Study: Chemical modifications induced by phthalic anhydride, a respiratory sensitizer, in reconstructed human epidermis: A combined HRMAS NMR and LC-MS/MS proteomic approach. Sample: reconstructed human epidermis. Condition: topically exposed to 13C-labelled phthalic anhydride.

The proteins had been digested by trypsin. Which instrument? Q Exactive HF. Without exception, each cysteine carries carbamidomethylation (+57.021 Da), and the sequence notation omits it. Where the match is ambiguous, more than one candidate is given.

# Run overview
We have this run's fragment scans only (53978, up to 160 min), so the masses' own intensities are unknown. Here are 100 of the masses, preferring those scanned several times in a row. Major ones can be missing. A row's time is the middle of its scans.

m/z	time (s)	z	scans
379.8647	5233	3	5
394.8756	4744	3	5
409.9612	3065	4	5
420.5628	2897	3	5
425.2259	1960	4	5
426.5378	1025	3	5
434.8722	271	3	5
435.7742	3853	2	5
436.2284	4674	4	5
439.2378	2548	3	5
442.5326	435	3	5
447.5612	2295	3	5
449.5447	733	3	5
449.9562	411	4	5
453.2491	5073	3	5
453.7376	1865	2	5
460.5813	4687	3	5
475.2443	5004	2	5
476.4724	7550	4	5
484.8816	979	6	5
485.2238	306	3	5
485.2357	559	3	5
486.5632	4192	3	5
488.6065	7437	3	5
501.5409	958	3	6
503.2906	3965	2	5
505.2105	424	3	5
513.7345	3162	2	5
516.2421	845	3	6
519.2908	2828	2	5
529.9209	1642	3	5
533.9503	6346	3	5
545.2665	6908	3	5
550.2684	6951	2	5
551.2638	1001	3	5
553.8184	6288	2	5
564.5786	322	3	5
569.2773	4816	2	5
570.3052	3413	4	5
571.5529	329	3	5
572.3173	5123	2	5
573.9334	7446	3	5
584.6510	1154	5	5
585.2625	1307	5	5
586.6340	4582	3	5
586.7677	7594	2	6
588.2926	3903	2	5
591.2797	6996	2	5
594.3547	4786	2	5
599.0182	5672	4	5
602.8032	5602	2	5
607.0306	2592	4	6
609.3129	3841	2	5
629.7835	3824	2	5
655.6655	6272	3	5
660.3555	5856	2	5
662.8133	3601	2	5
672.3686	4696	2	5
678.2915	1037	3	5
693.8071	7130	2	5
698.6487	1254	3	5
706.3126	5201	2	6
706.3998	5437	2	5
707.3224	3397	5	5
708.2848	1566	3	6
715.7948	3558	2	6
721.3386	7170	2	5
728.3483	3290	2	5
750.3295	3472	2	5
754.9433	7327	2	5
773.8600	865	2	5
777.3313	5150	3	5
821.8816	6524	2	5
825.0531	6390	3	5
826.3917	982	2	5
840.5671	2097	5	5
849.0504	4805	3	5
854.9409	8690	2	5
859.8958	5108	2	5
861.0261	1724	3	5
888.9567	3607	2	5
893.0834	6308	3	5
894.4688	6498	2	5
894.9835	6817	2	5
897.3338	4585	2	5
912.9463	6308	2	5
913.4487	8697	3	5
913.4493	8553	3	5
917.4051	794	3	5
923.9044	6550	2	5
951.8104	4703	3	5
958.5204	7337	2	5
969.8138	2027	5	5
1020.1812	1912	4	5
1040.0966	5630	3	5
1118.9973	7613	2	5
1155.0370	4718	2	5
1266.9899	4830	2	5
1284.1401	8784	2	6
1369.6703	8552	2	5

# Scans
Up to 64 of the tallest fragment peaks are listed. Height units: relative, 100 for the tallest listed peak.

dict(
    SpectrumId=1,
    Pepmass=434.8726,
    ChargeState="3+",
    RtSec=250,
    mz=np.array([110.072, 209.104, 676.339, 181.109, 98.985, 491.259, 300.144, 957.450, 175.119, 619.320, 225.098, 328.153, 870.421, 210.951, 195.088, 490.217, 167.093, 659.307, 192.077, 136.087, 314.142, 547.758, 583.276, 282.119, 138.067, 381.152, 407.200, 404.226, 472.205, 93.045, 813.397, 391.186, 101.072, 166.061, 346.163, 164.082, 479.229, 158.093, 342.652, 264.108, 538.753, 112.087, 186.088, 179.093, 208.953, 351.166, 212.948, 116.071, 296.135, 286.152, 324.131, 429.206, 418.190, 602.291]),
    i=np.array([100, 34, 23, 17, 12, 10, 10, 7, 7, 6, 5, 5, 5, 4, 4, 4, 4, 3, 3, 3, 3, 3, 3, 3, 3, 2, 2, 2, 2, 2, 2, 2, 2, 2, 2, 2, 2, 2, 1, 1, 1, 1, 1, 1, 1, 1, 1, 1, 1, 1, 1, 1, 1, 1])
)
Proposed peptide: HAHSGHGQSTQR, probability 0.99
Source protein: Filaggrin-2 (FLG2, Q5D862)
Fragment ions: y1 at 175.119; y3 at 404.226; y4 at 491.259; y5 at 619.320; y6 at 676.339; y7 at 813.397; y7^2+ at 407.200; y8 at 870.421; y9 at 957.450; y9^2+ at 479.229; y10^2+ at 547.758; y11^2+ at 583.276; b2 at 209.104; b3 at 346.163; b5 at 490.217; b6^2+ at 314.142; b7^2+ at 342.652; y1-NH3 at 158.093; y2-NH3 at 286.152; y5-NH3 at 602.291; y6-NH3 at 659.307; y10-H2O^2+ at 538.753; b3-H2O at 328.153; b5-H2O at 472.205; a2 at 181.109; GH-CO internal at 167.093; GQ internal at 186.088; GH internal at 195.088; HS internal at 225.098; HSG-H2O internal at 264.108; HSG internal at 282.119; AHS internal at 296.135; Imm-Q at 101.072; Imm-H at 110.072; Imm-R-NH3 at 112.087

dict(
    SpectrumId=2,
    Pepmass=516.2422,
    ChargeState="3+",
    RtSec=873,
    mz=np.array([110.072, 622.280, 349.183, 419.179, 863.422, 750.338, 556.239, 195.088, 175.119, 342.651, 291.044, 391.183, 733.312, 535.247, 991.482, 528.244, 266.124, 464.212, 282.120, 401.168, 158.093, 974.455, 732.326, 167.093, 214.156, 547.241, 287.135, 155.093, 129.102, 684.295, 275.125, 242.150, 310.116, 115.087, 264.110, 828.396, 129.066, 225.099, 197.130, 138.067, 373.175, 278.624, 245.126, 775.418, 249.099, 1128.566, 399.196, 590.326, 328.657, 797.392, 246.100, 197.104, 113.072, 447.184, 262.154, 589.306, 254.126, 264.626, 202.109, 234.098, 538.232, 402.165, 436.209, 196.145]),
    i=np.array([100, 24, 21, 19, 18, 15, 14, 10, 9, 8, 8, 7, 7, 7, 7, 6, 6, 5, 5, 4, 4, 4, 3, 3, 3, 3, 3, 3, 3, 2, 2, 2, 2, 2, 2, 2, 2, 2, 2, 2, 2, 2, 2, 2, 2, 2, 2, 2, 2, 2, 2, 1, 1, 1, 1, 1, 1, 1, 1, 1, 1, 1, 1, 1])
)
Proposed peptide: HGSHHQLQSADSSR, probability 0.99
Source protein: Filaggrin (FLG, P20930)
Fragment ions: y1 at 175.119; y2 at 262.154; y3 at 349.183; y4 at 464.212; y5 at 535.247; y6 at 622.280; y7 at 750.338; y8 at 863.422; y9 at 991.482; b2 at 195.088; b3 at 282.120; b4 at 419.179; b5 at 556.239; b5^2+ at 278.624; b6 at 684.295; b6^2+ at 342.651; b7^2+ at 399.196; y1-NH3 at 158.093; y2-NH3 at 245.126; y4-NH3 at 447.184; y7-H2O at 732.326; y7-NH3 at 733.312; y9-NH3 at 974.455; b3-H2O at 264.110; b4-H2O at 401.168; b5-H2O at 538.232; a2 at 167.093; a3 at 254.126; a4 at 391.183; a5 at 528.244; SH-CO internal at 197.104; QL-CO internal at 214.156; SH internal at 225.099; QL internal at 242.150; HQ internal at 266.124; HH internal at 275.125; QSA internal at 287.135; QSAD internal at 402.165; Imm-H at 110.072

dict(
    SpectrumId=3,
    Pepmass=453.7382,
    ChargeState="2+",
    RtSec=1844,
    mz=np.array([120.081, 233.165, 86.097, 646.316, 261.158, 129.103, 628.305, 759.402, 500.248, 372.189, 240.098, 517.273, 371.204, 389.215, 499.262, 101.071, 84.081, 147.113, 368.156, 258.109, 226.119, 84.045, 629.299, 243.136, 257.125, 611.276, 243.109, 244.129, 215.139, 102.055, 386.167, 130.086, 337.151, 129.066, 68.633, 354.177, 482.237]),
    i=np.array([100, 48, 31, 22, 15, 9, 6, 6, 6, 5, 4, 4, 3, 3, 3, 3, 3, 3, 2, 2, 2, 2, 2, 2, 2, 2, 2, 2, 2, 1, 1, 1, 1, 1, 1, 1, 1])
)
Proposed peptide: FLEQQNK, probability 0.99
Source protein: Keratin, type II cytoskeletal 6A (KRT6A, P02538) (or a close relative)
Fragment ions: y1 at 147.113; y3 at 389.215; y4 at 517.273; y6 at 759.402; b2 at 261.158; b5 at 646.316; y1-H2O at 129.103; y1-NH3 at 130.086; y2-NH3 at 244.129; y4-H2O at 499.262; y6-H2O^2+ at 371.204; b3-H2O at 372.189; b4-H2O at 500.248; b5-H2O at 628.305; b5-NH3 at 629.299; a2 at 233.165; LE-CO internal at 215.139; EQ-H2O internal at 240.098; QN internal at 243.109; LE internal at 243.136; QQ internal at 257.125; EQ internal at 258.109; EQQ-H2O internal at 368.156; EQQ internal at 386.167; Imm-E-H2O at 84.045; Imm-K-NH3 at 84.081; Imm-L/I at 86.097; Imm-Q at 101.071; Imm-E at 102.055; Imm-F at 120.081

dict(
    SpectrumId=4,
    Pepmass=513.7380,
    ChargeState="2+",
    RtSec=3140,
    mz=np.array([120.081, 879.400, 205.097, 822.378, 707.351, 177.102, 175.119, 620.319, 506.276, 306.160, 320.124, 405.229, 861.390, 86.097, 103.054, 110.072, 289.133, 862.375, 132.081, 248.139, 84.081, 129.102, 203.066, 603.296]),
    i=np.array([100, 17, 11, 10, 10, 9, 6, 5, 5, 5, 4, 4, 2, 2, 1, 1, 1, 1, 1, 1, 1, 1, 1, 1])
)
Proposed peptide: FGDSNTVMR, probability 0.99
Source protein: Desmoplakin (DSP, P15924)
Fragment ions: y1 at 175.119; y2 at 306.160; y3 at 405.229; y4 at 506.276; y5 at 620.319; y6 at 707.351; y7 at 822.378; y8 at 879.400; b2 at 205.097; b3 at 320.124; y2-NH3 at 289.133; y5-NH3 at 603.296; y8-H2O at 861.390; y8-NH3 at 862.375; a2 at 177.102; DS internal at 203.066; Imm-F at 120.081

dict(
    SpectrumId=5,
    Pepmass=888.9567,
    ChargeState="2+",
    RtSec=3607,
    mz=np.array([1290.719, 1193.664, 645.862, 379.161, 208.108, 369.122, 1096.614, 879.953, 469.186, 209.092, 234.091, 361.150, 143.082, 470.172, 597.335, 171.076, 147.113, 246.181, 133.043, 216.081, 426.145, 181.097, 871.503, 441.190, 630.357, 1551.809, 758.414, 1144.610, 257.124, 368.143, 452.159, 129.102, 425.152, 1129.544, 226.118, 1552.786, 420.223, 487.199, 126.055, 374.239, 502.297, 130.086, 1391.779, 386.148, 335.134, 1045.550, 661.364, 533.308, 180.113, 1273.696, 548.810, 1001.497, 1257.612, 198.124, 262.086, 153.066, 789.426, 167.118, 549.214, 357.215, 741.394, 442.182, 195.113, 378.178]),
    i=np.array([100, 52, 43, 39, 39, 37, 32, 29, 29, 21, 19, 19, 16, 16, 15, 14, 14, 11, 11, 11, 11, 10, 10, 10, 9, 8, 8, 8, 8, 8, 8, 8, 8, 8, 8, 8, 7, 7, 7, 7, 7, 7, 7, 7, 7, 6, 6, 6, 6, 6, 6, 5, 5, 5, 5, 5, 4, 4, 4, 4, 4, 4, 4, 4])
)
Proposed peptide: QPCTPPPQLQQQQVK, probability 0.99
Source protein: Cornifin-B (SPRR1B, P22528)
Fragment ions: y1 at 147.113; y2 at 246.181; y3 at 374.239; y4 at 502.297; y5 at 630.357; y6 at 758.414; y7 at 871.503; y9 at 1096.614; y9^2+ at 548.810; y10 at 1193.664; y10^2+ at 597.335; y11 at 1290.719; y11^2+ at 645.862; y12 at 1391.779; y13 at 1551.809; b2 at 226.118; b3 at 386.148; b4 at 487.199; y1-H2O at 129.102; y1-NH3 at 130.086; y3-NH3 at 357.215; y6-NH3 at 741.394; y11-NH3 at 1273.696; b2-H2O at 208.108; b2-NH3 at 209.092; b3-H2O at 368.143; b3-NH3 at 369.122; b4-H2O at 469.186; b4-NH3 at 470.172; b9-H2O at 1001.497; b10-H2O at 1129.544; b11-H2O at 1257.612; a2 at 198.124; prec-H2O^2+ at 879.953; PP-CO internal at 167.118; PP internal at 195.113; CT-CO internal at 234.091; QQ internal at 257.124; CT internal at 262.086; PPPQ internal at 420.223; PPPQL internal at 533.308; PPPQLQ internal at 661.364; Imm-C(cam) at 133.043

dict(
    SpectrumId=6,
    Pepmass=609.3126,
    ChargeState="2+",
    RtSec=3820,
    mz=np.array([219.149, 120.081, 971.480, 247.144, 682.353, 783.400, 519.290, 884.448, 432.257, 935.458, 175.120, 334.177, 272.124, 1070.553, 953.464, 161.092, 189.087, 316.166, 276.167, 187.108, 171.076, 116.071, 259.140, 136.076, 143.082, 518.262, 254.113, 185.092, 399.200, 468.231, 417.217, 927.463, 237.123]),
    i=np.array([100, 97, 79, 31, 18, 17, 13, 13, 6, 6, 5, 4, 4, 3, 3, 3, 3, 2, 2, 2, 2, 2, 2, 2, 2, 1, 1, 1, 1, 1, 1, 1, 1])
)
Proposed peptide: FVSTTYSGVTR, probability 0.99
Source protein: Keratin, type II cytoskeletal 1 (KRT1, P04264) (or a close relative)
Fragment ions: y1 at 175.120; y2 at 276.167; y4 at 432.257; y5 at 519.290; y6 at 682.353; y7 at 783.400; y8 at 884.448; y9 at 971.480; y10 at 1070.553; b2 at 247.144; b3 at 334.177; y2-NH3 at 259.140; y9-H2O at 953.464; b3-H2O at 316.166; b4-H2O at 417.217; b5-H2O at 518.262; a2 at 219.149; ST-CO internal at 161.092; ST-H2O internal at 171.076; VS internal at 187.108; ST internal at 189.087; Imm-F at 120.081; Imm-Y at 136.076

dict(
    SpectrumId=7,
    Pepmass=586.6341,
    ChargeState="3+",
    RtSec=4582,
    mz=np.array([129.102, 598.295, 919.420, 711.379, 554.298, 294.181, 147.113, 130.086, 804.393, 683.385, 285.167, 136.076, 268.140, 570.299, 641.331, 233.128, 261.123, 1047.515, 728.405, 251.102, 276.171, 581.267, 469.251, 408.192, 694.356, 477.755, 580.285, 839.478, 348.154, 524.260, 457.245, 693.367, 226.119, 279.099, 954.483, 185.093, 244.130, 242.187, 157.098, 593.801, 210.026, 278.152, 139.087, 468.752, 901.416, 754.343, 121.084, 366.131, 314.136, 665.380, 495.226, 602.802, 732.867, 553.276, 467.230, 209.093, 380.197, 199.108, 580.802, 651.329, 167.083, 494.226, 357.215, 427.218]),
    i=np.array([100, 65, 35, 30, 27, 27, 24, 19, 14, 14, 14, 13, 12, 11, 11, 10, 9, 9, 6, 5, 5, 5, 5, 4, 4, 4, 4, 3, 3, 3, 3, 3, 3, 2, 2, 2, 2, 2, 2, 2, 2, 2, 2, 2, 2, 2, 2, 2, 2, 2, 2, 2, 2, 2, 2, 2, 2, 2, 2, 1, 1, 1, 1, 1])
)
Proposed peptide: QRPSEIKDYSPYFK, probability 0.99
Source protein: Keratin, type I cytoskeletal 16 (KRT16, P08779) (or a close relative)
Fragment ions: y1 at 147.113; y2 at 294.181; y3 at 457.245; y4 at 554.298; y5 at 641.331; y6 at 804.393; y7 at 919.420; y8 at 1047.515; y8^2+ at 524.260; y9^2+ at 580.802; b2 at 285.167; b4 at 469.251; b5 at 598.295; b6 at 711.379; b7 at 839.478; b8^2+ at 477.755; b10^2+ at 602.802; b11^2+ at 651.329; b12^2+ at 732.867; y1-H2O at 129.102; y1-NH3 at 130.086; y2-H2O at 276.171; y7-H2O at 901.416; b2-NH3 at 268.140; b5-H2O at 580.285; b5-NH3 at 581.267; b6-H2O at 693.367; b6-NH3 at 694.356; b8-H2O^2+ at 468.752; b10-H2O^2+ at 593.801; a5 at 570.299; a6 at 683.385; PS-CO internal at 157.098; PS-H2O internal at 167.083; PS internal at 185.093; PY-CO internal at 233.128; IK internal at 242.187; KD internal at 244.130; YS internal at 251.102; PY internal at 261.123; DY internal at 279.099; PSE internal at 314.136; YSP internal at 348.154; IKD internal at 357.215; DYS internal at 366.131; PYF internal at 408.192; PSEI internal at 427.218; KDYS internal at 494.226; SPYF internal at 495.226; Imm-Y at 136.076

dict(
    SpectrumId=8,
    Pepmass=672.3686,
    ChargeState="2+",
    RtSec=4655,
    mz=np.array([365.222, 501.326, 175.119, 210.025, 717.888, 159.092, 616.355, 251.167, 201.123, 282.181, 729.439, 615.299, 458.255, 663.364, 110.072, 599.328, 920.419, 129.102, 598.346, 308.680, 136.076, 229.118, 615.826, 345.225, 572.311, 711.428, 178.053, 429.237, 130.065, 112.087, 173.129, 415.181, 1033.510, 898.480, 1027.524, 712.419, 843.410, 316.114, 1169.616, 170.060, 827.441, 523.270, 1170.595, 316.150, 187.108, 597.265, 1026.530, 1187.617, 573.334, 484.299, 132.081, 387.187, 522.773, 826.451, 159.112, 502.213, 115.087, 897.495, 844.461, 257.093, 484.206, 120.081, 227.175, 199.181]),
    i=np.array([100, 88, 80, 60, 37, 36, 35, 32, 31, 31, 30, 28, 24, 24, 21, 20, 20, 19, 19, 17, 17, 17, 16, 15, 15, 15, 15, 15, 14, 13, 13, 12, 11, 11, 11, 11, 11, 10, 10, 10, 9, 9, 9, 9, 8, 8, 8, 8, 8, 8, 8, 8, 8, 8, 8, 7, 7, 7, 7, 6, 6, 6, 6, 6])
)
Proposed peptide: LSVEADIN(+0.98)GLRR, probability 0.99
Source protein: Keratin, type I cytoskeletal 17 (KRT17, Q04695) (or a close relative)
Fragment ions: y1 at 175.119; y4 at 501.326; y5 at 616.355; y6 at 729.439; y6^2+ at 365.222; y7 at 844.461; y8^2+ at 458.255; y9^2+ at 522.773; y10^2+ at 572.311; y11^2+ at 615.826; b2 at 201.123; b4 at 429.237; b6 at 615.299; b8 at 843.410; b11 at 1169.616; y4-NH3 at 484.299; y5-NH3 at 599.328; y7-H2O at 826.451; y7-NH3 at 827.441; y8-H2O at 897.495; y8-NH3 at 898.480; y9-H2O at 1026.530; y9-NH3 at 1027.524; b3-H2O at 282.181; a2 at 173.129; prec-H2O^2+ at 663.364; SV-CO internal at 159.112; SV internal at 187.108; VE internal at 229.118; EAD internal at 316.114; SVE internal at 316.150; SVEA internal at 387.187; VEAD internal at 415.181; Imm-R-NH3 at 112.087; y9^2+ isotope at 523.270

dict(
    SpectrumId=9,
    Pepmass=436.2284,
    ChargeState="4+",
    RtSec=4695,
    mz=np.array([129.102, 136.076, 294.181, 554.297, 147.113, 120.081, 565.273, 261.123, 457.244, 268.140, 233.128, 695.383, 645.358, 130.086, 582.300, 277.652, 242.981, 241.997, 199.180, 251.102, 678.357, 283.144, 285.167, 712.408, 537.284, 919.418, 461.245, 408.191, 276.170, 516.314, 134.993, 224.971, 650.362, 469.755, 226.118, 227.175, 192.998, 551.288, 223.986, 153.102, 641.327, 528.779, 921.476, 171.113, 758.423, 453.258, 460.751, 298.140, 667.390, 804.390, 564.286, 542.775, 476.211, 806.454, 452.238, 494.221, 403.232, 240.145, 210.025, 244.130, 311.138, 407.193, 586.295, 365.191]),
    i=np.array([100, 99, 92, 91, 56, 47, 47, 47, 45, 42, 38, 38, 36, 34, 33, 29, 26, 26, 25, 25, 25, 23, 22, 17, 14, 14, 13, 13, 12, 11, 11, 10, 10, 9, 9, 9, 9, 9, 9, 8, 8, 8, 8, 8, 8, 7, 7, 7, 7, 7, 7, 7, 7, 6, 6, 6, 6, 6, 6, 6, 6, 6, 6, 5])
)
Proposed peptide: QRPAEIKDYSPYFK, probability 0.99
Source protein: Keratin, type I cytoskeletal 14 (KRT14, P02533) (or a close relative)
Fragment ions: y1 at 147.113; y2 at 294.181; y3 at 457.244; y4 at 554.297; y4^2+ at 277.652; y5 at 641.327; y6 at 804.390; y7 at 919.418; b2 at 285.167; b4 at 453.258; b5 at 582.300; b6 at 695.383; b8^2+ at 469.755; b9^2+ at 551.288; y1-H2O at 129.102; y1-NH3 at 130.086; y2-H2O at 276.170; b2-NH3 at 268.140; b3-NH3 at 365.191; b5-H2O at 564.286; b5-NH3 at 565.273; b6-NH3 at 678.357; b7-NH3 at 806.454; b8-NH3 at 921.476; b8-H2O^2+ at 460.751; b8-NH3^2+ at 461.245; b9-NH3^2+ at 542.775; b10-NH3^2+ at 586.295; a6 at 667.390; PY-CO internal at 233.128; KD internal at 244.130; YS internal at 251.102; PY internal at 261.123; YF-CO internal at 283.144; PAE internal at 298.140; YF internal at 311.138; KDY internal at 407.193; PYF internal at 408.191; KDYS internal at 494.221; Imm-F at 120.081; Imm-Y at 136.076

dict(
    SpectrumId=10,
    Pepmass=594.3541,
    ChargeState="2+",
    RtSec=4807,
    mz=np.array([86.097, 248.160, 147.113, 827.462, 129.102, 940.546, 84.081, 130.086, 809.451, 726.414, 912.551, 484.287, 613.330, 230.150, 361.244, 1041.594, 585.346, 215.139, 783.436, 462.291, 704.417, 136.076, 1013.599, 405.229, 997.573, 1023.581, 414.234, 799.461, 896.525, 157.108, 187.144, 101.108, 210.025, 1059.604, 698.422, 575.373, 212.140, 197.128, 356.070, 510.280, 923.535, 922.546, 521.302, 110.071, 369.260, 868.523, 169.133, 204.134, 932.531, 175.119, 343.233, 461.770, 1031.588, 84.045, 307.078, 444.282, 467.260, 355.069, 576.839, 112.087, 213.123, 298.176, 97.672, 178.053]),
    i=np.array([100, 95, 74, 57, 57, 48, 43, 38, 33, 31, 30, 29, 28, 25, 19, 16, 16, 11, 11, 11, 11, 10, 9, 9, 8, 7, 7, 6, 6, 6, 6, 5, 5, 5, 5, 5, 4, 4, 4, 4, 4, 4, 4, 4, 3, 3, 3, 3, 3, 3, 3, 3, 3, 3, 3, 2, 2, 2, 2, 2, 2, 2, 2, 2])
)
Proposed peptide: RVLDELTLTK, probability 0.99
Source protein: Keratin, type I cytoskeletal 10 (KRT10, P13645) (or a close relative)
Fragment ions: y1 at 147.113; y2 at 248.160; y3 at 361.244; y4 at 462.291; y5 at 575.373; y6 at 704.417; y8 at 932.531; y9 at 1031.588; b3 at 369.260; b4 at 484.287; b5 at 613.330; b6 at 726.414; b7 at 827.462; b7^2+ at 414.234; b8 at 940.546; b9 at 1041.594; b9^2+ at 521.302; y1-H2O at 129.102; y1-NH3 at 130.086; y2-H2O at 230.150; y3-H2O at 343.233; y4-H2O at 444.282; b4-NH3 at 467.260; b7-H2O at 809.451; b7-H2O^2+ at 405.229; b8-H2O^2+ at 461.770; b9-H2O at 1023.581; a6 at 698.422; a7 at 799.461; a8 at 912.551; a9 at 1013.599; prec-H2O^2+ at 585.346; LT-CO internal at 187.144; LT-H2O internal at 197.128; LT internal at 215.139; Imm-E-H2O at 84.045; Imm-K-NH3 at 84.081; Imm-L/I at 86.097; Imm-K at 101.108; Imm-R-NH3 at 112.087

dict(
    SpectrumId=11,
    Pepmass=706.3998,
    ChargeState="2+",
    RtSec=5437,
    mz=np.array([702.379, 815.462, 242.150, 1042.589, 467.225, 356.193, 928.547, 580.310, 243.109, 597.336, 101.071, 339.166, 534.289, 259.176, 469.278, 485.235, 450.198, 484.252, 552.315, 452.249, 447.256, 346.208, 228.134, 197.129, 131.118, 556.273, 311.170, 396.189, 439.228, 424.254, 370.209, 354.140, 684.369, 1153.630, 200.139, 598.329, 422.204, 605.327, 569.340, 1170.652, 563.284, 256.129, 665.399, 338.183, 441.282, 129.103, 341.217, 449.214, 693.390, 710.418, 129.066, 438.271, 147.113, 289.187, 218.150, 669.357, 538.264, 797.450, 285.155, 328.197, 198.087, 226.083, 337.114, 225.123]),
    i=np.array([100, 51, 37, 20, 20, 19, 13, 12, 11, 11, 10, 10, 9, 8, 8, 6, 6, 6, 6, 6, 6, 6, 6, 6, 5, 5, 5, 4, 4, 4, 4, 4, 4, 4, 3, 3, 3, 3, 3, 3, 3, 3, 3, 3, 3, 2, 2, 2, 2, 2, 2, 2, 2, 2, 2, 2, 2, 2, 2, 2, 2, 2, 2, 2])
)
Proposed peptide: GALQNIIPASTGAAK, probability 0.99
Source protein: Glyceraldehyde-3-phosphate dehydrogenase (GAPDH, P04406)
Fragment ions: y1 at 147.113; y2 at 218.150; y3 at 289.187; y4 at 346.208; y5 at 447.256; y6 at 534.289; y7 at 605.327; y8 at 702.379; y9 at 815.462; y10 at 928.547; y11 at 1042.589; y12 at 1170.652; b2 at 129.066; b3 at 242.150; b4 at 370.209; b5 at 484.252; b6 at 597.336; b7 at 710.418; y1-H2O at 129.103; y2-H2O at 200.139; y4-H2O at 328.197; y8-H2O at 684.369; y9-H2O at 797.450; y12-NH3 at 1153.630; b5-NH3 at 467.225; b6-NH3 at 580.310; b7-NH3 at 693.390; a2 at 101.071; a6 at 569.340; NI internal at 228.134; QN internal at 243.109; PAS internal at 256.129; NII internal at 341.217; LQN internal at 356.193; NIIP internal at 438.271; LQNI internal at 469.278; PASTGA internal at 485.235

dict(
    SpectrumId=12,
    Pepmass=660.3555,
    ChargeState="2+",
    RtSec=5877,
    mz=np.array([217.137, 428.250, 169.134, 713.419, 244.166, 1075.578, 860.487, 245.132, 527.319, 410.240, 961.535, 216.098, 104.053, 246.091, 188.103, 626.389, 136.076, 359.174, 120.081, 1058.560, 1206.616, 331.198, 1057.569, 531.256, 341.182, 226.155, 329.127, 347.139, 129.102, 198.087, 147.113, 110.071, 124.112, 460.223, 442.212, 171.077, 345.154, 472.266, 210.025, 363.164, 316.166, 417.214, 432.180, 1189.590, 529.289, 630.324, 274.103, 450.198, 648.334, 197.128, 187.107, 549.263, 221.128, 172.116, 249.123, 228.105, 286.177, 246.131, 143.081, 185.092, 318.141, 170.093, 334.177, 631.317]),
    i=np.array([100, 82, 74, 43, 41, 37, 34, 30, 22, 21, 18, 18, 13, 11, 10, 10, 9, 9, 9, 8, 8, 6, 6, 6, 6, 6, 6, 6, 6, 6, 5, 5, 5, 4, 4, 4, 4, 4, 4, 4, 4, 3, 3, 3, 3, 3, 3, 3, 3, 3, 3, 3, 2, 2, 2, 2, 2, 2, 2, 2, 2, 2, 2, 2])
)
Proposed peptide: IMNTFSVVPSPK, probability 0.99
Source protein: Tubulin beta chain (TUBB, P07437) (or a close relative)
Fragment ions: y1 at 147.113; y2 at 244.166; y3 at 331.198; y4 at 428.250; y5 at 527.319; y6 at 626.389; y7 at 713.419; y8 at 860.487; y9 at 961.535; y10 at 1075.578; y11 at 1206.616; b2 at 245.132; b3 at 359.174; b4 at 460.223; y1-H2O at 129.102; y2-H2O at 226.155; y4-H2O at 410.240; y9-H2O^2+ at 472.266; y10-H2O at 1057.569; y10-NH3 at 1058.560; y10-H2O^2+ at 529.289; y11-NH3 at 1189.590; b4-H2O at 442.212; a2 at 217.137; VP-CO internal at 169.134; PS internal at 185.092; SV internal at 187.107; NT-CO internal at 188.103; VP internal at 197.128; NT-H2O internal at 198.087; NT internal at 216.098; TF-CO internal at 221.128; MN internal at 246.091; TF internal at 249.123; SVV internal at 286.177; FSV-H2O internal at 316.166; MNT-H2O internal at 329.127; FSV internal at 334.177; NTF-H2O internal at 345.154; MNT internal at 347.139; NTF internal at 363.164; NTFS internal at 450.198; Imm-M at 104.053; Imm-F at 120.081

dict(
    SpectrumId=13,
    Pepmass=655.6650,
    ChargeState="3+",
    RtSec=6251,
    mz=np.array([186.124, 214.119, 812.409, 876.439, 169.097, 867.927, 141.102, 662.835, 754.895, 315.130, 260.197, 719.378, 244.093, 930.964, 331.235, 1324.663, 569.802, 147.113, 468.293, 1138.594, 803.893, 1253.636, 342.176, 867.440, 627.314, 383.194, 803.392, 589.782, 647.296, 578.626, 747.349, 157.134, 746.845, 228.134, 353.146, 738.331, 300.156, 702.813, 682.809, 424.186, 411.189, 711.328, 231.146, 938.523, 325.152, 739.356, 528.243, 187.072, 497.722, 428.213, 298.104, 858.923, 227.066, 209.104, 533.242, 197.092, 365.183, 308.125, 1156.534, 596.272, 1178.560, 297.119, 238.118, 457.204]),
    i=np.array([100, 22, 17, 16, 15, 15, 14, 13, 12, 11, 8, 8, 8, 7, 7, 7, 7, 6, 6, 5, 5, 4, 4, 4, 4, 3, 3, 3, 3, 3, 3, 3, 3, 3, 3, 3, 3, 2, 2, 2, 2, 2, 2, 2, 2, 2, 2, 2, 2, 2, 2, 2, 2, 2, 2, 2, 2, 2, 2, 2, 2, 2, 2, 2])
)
Proposed peptide: NVQDAIADAEQRGEHALK, probability 0.99
Source protein: Keratin, type II cytoskeletal 2 epidermal (KRT2, P35908) (or a close relative)
Fragment ions: y1 at 147.113; y2 at 260.197; y3 at 331.235; y4 at 468.293; y8 at 938.523; y10 at 1138.594; y10^2+ at 569.802; y11 at 1253.636; y11^2+ at 627.314; y12 at 1324.663; y12^2+ at 662.835; y13^2+ at 719.378; y14^2+ at 754.895; y15^2+ at 812.409; y16^2+ at 876.439; b2 at 214.119; b3 at 342.176; b4 at 457.204; b5 at 528.243; y15-NH3^2+ at 803.893; y16-H2O^2+ at 867.440; y16-NH3^2+ at 867.927; b2-NH3 at 197.092; b3-NH3 at 325.152; a2 at 186.124; DA internal at 187.072; HA internal at 209.104; VQ internal at 228.134; QD internal at 244.093; DAI internal at 300.156; QDA internal at 315.130; QDAI internal at 428.213

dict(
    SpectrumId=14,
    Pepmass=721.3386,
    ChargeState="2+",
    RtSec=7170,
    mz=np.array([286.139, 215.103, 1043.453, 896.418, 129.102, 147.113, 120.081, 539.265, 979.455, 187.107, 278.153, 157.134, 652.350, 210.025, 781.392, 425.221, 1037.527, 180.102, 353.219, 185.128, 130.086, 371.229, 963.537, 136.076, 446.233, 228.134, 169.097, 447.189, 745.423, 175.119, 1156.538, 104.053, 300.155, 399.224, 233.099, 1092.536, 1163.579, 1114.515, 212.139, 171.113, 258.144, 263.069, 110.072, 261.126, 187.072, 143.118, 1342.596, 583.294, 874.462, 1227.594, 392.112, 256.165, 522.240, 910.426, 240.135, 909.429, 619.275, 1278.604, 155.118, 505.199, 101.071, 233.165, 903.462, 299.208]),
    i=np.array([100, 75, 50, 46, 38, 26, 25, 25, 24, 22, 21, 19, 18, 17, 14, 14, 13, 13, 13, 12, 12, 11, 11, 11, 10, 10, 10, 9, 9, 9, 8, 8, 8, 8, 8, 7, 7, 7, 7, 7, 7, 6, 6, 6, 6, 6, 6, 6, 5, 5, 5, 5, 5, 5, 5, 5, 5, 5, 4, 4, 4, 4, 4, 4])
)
Proposed peptide: VDALM(+15.99)DEINFMK, probability 0.99
Source protein: Keratin, type II cytoskeletal 5 (KRT5, P13647) (or a close relative)
Fragment ions: y1 at 147.113; y2 at 278.153; y3 at 425.221; y4 at 539.265; y5 at 652.350; y6 at 781.392; y7 at 896.418; y8 at 1043.453; y9 at 1156.538; y11 at 1342.596; b2 at 215.103; b3 at 286.139; b4 at 399.224; y1-H2O at 129.102; y1-NH3 at 130.086; y2-NH3 at 261.126; y8-CH4SO at 979.455; y9-CH4SO at 1092.536; y10-CH4SO at 1163.579; y11-CH4SO at 1278.604; a2 at 187.107; a3 at 258.144; a4 at 371.229; AL-CO internal at 157.134; AL internal at 185.128; DA internal at 187.072; IN internal at 228.134; M(+15.99)D internal at 263.069; DAL internal at 300.155; M(+15.99)DE internal at 392.112; DALM(+15.99) internal at 447.189; LM(+15.99)DE internal at 505.199; Imm-M at 104.053; Imm-F at 120.081

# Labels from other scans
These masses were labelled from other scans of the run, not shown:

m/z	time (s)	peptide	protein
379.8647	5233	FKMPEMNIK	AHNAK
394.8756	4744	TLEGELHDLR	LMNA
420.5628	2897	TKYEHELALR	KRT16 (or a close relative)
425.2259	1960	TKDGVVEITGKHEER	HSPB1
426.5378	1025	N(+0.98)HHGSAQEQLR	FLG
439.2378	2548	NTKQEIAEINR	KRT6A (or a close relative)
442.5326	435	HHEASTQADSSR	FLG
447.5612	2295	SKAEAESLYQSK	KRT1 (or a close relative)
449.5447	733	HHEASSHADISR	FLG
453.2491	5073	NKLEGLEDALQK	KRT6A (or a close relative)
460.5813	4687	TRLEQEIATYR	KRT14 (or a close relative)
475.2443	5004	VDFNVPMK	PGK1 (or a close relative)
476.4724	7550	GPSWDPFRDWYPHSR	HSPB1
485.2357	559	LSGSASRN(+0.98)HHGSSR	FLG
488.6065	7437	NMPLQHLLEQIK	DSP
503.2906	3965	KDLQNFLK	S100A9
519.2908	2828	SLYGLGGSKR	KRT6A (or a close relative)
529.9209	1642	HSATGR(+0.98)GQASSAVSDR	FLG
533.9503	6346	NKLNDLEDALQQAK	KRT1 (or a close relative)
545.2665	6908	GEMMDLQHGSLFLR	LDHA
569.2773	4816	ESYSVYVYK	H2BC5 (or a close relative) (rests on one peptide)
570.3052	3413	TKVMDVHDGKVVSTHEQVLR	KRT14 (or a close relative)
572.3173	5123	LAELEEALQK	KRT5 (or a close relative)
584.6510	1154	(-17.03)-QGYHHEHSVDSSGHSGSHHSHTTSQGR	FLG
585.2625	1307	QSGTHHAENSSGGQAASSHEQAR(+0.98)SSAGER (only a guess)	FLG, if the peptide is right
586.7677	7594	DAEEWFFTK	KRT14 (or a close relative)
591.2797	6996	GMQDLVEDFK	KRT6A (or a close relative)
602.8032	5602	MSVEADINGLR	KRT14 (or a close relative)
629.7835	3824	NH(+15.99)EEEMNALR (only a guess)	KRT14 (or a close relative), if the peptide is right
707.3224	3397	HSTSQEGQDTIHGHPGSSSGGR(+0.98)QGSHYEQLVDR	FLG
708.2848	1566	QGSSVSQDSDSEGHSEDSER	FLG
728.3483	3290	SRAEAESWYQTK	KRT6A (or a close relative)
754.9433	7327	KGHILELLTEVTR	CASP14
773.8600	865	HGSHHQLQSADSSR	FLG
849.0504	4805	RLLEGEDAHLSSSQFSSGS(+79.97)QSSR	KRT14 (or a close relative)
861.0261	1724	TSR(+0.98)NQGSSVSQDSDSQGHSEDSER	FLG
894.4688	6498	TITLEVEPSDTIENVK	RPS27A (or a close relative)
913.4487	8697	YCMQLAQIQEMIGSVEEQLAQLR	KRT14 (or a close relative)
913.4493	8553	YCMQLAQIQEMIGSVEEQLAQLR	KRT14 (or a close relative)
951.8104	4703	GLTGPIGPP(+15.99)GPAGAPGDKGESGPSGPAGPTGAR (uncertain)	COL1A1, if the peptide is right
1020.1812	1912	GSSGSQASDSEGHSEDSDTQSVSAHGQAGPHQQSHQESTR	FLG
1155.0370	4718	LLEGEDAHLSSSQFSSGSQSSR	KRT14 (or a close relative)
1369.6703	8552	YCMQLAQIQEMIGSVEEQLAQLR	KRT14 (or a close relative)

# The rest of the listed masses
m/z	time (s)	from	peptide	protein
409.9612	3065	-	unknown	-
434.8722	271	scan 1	HAHSGHGQSTQR	FLG2
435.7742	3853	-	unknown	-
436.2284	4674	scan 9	QRPAEIKDYSPYFK	KRT14 (or a close relative)
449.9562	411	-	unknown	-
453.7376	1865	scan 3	FLEQQNK	KRT6A (or a close relative)
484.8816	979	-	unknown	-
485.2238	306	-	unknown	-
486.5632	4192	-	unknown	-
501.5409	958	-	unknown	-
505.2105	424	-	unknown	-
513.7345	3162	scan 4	FGDSNTVMR	DSP
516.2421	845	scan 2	HGSHHQLQSADSSR	FLG
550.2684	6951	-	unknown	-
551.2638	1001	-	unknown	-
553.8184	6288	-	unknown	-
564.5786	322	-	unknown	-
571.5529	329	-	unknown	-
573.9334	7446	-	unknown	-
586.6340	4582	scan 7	QRPSEIKDYSPYFK	KRT16 (or a close relative)
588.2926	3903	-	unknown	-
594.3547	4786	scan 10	RVLDELTLTK	KRT10 (or a close relative)
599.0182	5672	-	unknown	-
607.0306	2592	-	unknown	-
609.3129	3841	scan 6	FVSTTYSGVTR	KRT1 (or a close relative)
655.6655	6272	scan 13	NVQDAIADAEQRGEHALK	KRT2 (or a close relative)
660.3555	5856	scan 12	IMNTFSVVPSPK	TUBB (or a close relative)
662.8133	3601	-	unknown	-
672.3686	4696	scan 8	LSVEADIN(+0.98)GLRR	KRT17 (or a close relative)
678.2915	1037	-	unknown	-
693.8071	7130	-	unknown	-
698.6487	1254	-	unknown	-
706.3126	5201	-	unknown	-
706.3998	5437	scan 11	GALQNIIPASTGAAK	GAPDH
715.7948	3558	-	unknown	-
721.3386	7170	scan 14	VDALM(+15.99)DEINFMK	KRT5 (or a close relative)
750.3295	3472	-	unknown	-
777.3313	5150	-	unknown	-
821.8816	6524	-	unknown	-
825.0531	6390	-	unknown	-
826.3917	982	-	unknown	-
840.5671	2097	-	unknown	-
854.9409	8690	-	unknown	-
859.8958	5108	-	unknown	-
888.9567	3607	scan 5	QPCTPPPQLQQQQVK	SPRR1B
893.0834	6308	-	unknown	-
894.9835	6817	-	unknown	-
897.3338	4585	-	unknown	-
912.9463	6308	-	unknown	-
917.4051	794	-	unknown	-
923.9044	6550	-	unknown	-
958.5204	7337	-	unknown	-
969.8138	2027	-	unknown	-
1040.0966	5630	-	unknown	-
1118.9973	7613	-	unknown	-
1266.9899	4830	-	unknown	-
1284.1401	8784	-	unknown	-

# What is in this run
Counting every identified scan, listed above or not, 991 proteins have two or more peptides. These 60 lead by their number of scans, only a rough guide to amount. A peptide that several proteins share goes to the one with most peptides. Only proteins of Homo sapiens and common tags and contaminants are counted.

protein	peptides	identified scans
Filaggrin (FLG, P20930)	318	1931
Keratin, type I cytoskeletal 14 (KRT14, P02533)	90	1043
Keratin, type II cytoskeletal 1 (KRT1, P04264)	87	1013
Keratin, type I cytoskeletal 10 (KRT10, P13645)	104	991
Keratin, type II cytoskeletal 6A (KRT6A, P02538)	124	981
Filaggrin-2 (FLG2, Q5D862)	112	625
Desmoplakin (DSP, P15924)	209	508
Keratin, type II cytoskeletal 5 (KRT5, P13647)	57	428
Keratin, type I cytoskeletal 16 (KRT16, P08779)	46	399
Keratin, type II cytoskeletal 2 epidermal (KRT2, P35908)	56	322
Keratin, type I cytoskeletal 17 (KRT17, Q04695)	35	228
Plectin (PLEC, Q15149)	151	222
Actin, cytoplasmic 2 (ACTG1, P63261)	37	198
Trichohyalin (TCHH, Q07283)	95	194
Neuroblast differentiation-associated protein AHNAK (AHNAK, Q09666)	96	166
Glyceraldehyde-3-phosphate dehydrogenase (GAPDH, P04406)	39	166
Myosin-9 (MYH9, P35579)	92	152
Pyruvate kinase PKM (PKM, P14618)	41	151
Annexin A2 (ANXA2, P07355)	40	151
Suprabasin (SBSN, Q6UWP8)	37	147
Junction plakoglobin (JUP, P14923)	45	140
Caspase-14 (CASP14, P31944)	33	135
Albumin (ALB, P02769, Bos taurus), a common contaminant	42	121
Heat shock cognate 71 kDa protein (HSPA8, P11142)	35	120
Serpin B3 (SERPINB3, P29508)	36	117
Protein S100-A9 (S100A9, P06702)	17	116
Elongation factor 2 (EEF2, P13639)	48	115
Galectin-7 (LGALS7, P47929)	15	114
Heat shock protein beta-1 (HSPB1, P04792)	24	112
Alpha-actinin-4 (ACTN4, O43707)	48	111
14-3-3 protein sigma (SFN, P31947)	24	107
Epiplakin (EPPK1, P58107)	64	102
L-lactate dehydrogenase A chain (LDHA, P00338)	27	102
Fatty acid synthase (FASN, P49327)	60	100
Prelamin-A/C (LMNA, P02545)	44	100
Involucrin (IVL, P07476)	33	98
Tubulin beta chain (TUBB, P07437)	28	98
Filamin-A (FLNA, P21333)	61	95
Alpha-enolase (ENO1, P06733)	33	95
Bleomycin hydrolase (BLMH, Q13867)	36	93
Tubulin alpha-1B chain (TUBA1B, P68363) (or a close relative)	22	86
Transitional endoplasmic reticulum ATPase (VCP, P55072)	41	83
Endoplasmic reticulum chaperone BiP (HSPA5, P11021)	32	83
Filamin-B (FLNB, O75369)	60	79
Fatty acid-binding protein 5 (FABP5, Q01469)	16	79
Phosphoglycerate kinase 1 (PGK1, P00558)	32	76
Histidine ammonia-lyase (HAL, P42357)	28	74
Zinc-alpha-2-glycoprotein (AZGP1, P25311)	20	74
Protein S100-A8 (S100A8, P05109)	13	74
Heat shock protein HSP 90-alpha (HSP90AA1, P07900)	33	73
Clathrin heavy chain 1 (CLTC, Q00610)	37	71
Moesin (MSN, P26038)	34	70
Fructose-bisphosphate aldolase A (ALDOA, P04075)	28	69
Elongation factor 1-alpha 1 (EEF1A1, P68104) (or a close relative)	23	69
Plakophilin-1 (PKP1, Q13835)	33	67
Periplakin (PPL, O60437)	50	65
Annexin A1 (ANXA1, P04083)	25	64
Protein disulfide-isomerase (P4HB, P07237)	27	63
Desmoglein-1 (DSG1, Q02413)	24	62
Arginase-1 (ARG1, P05089)	19	62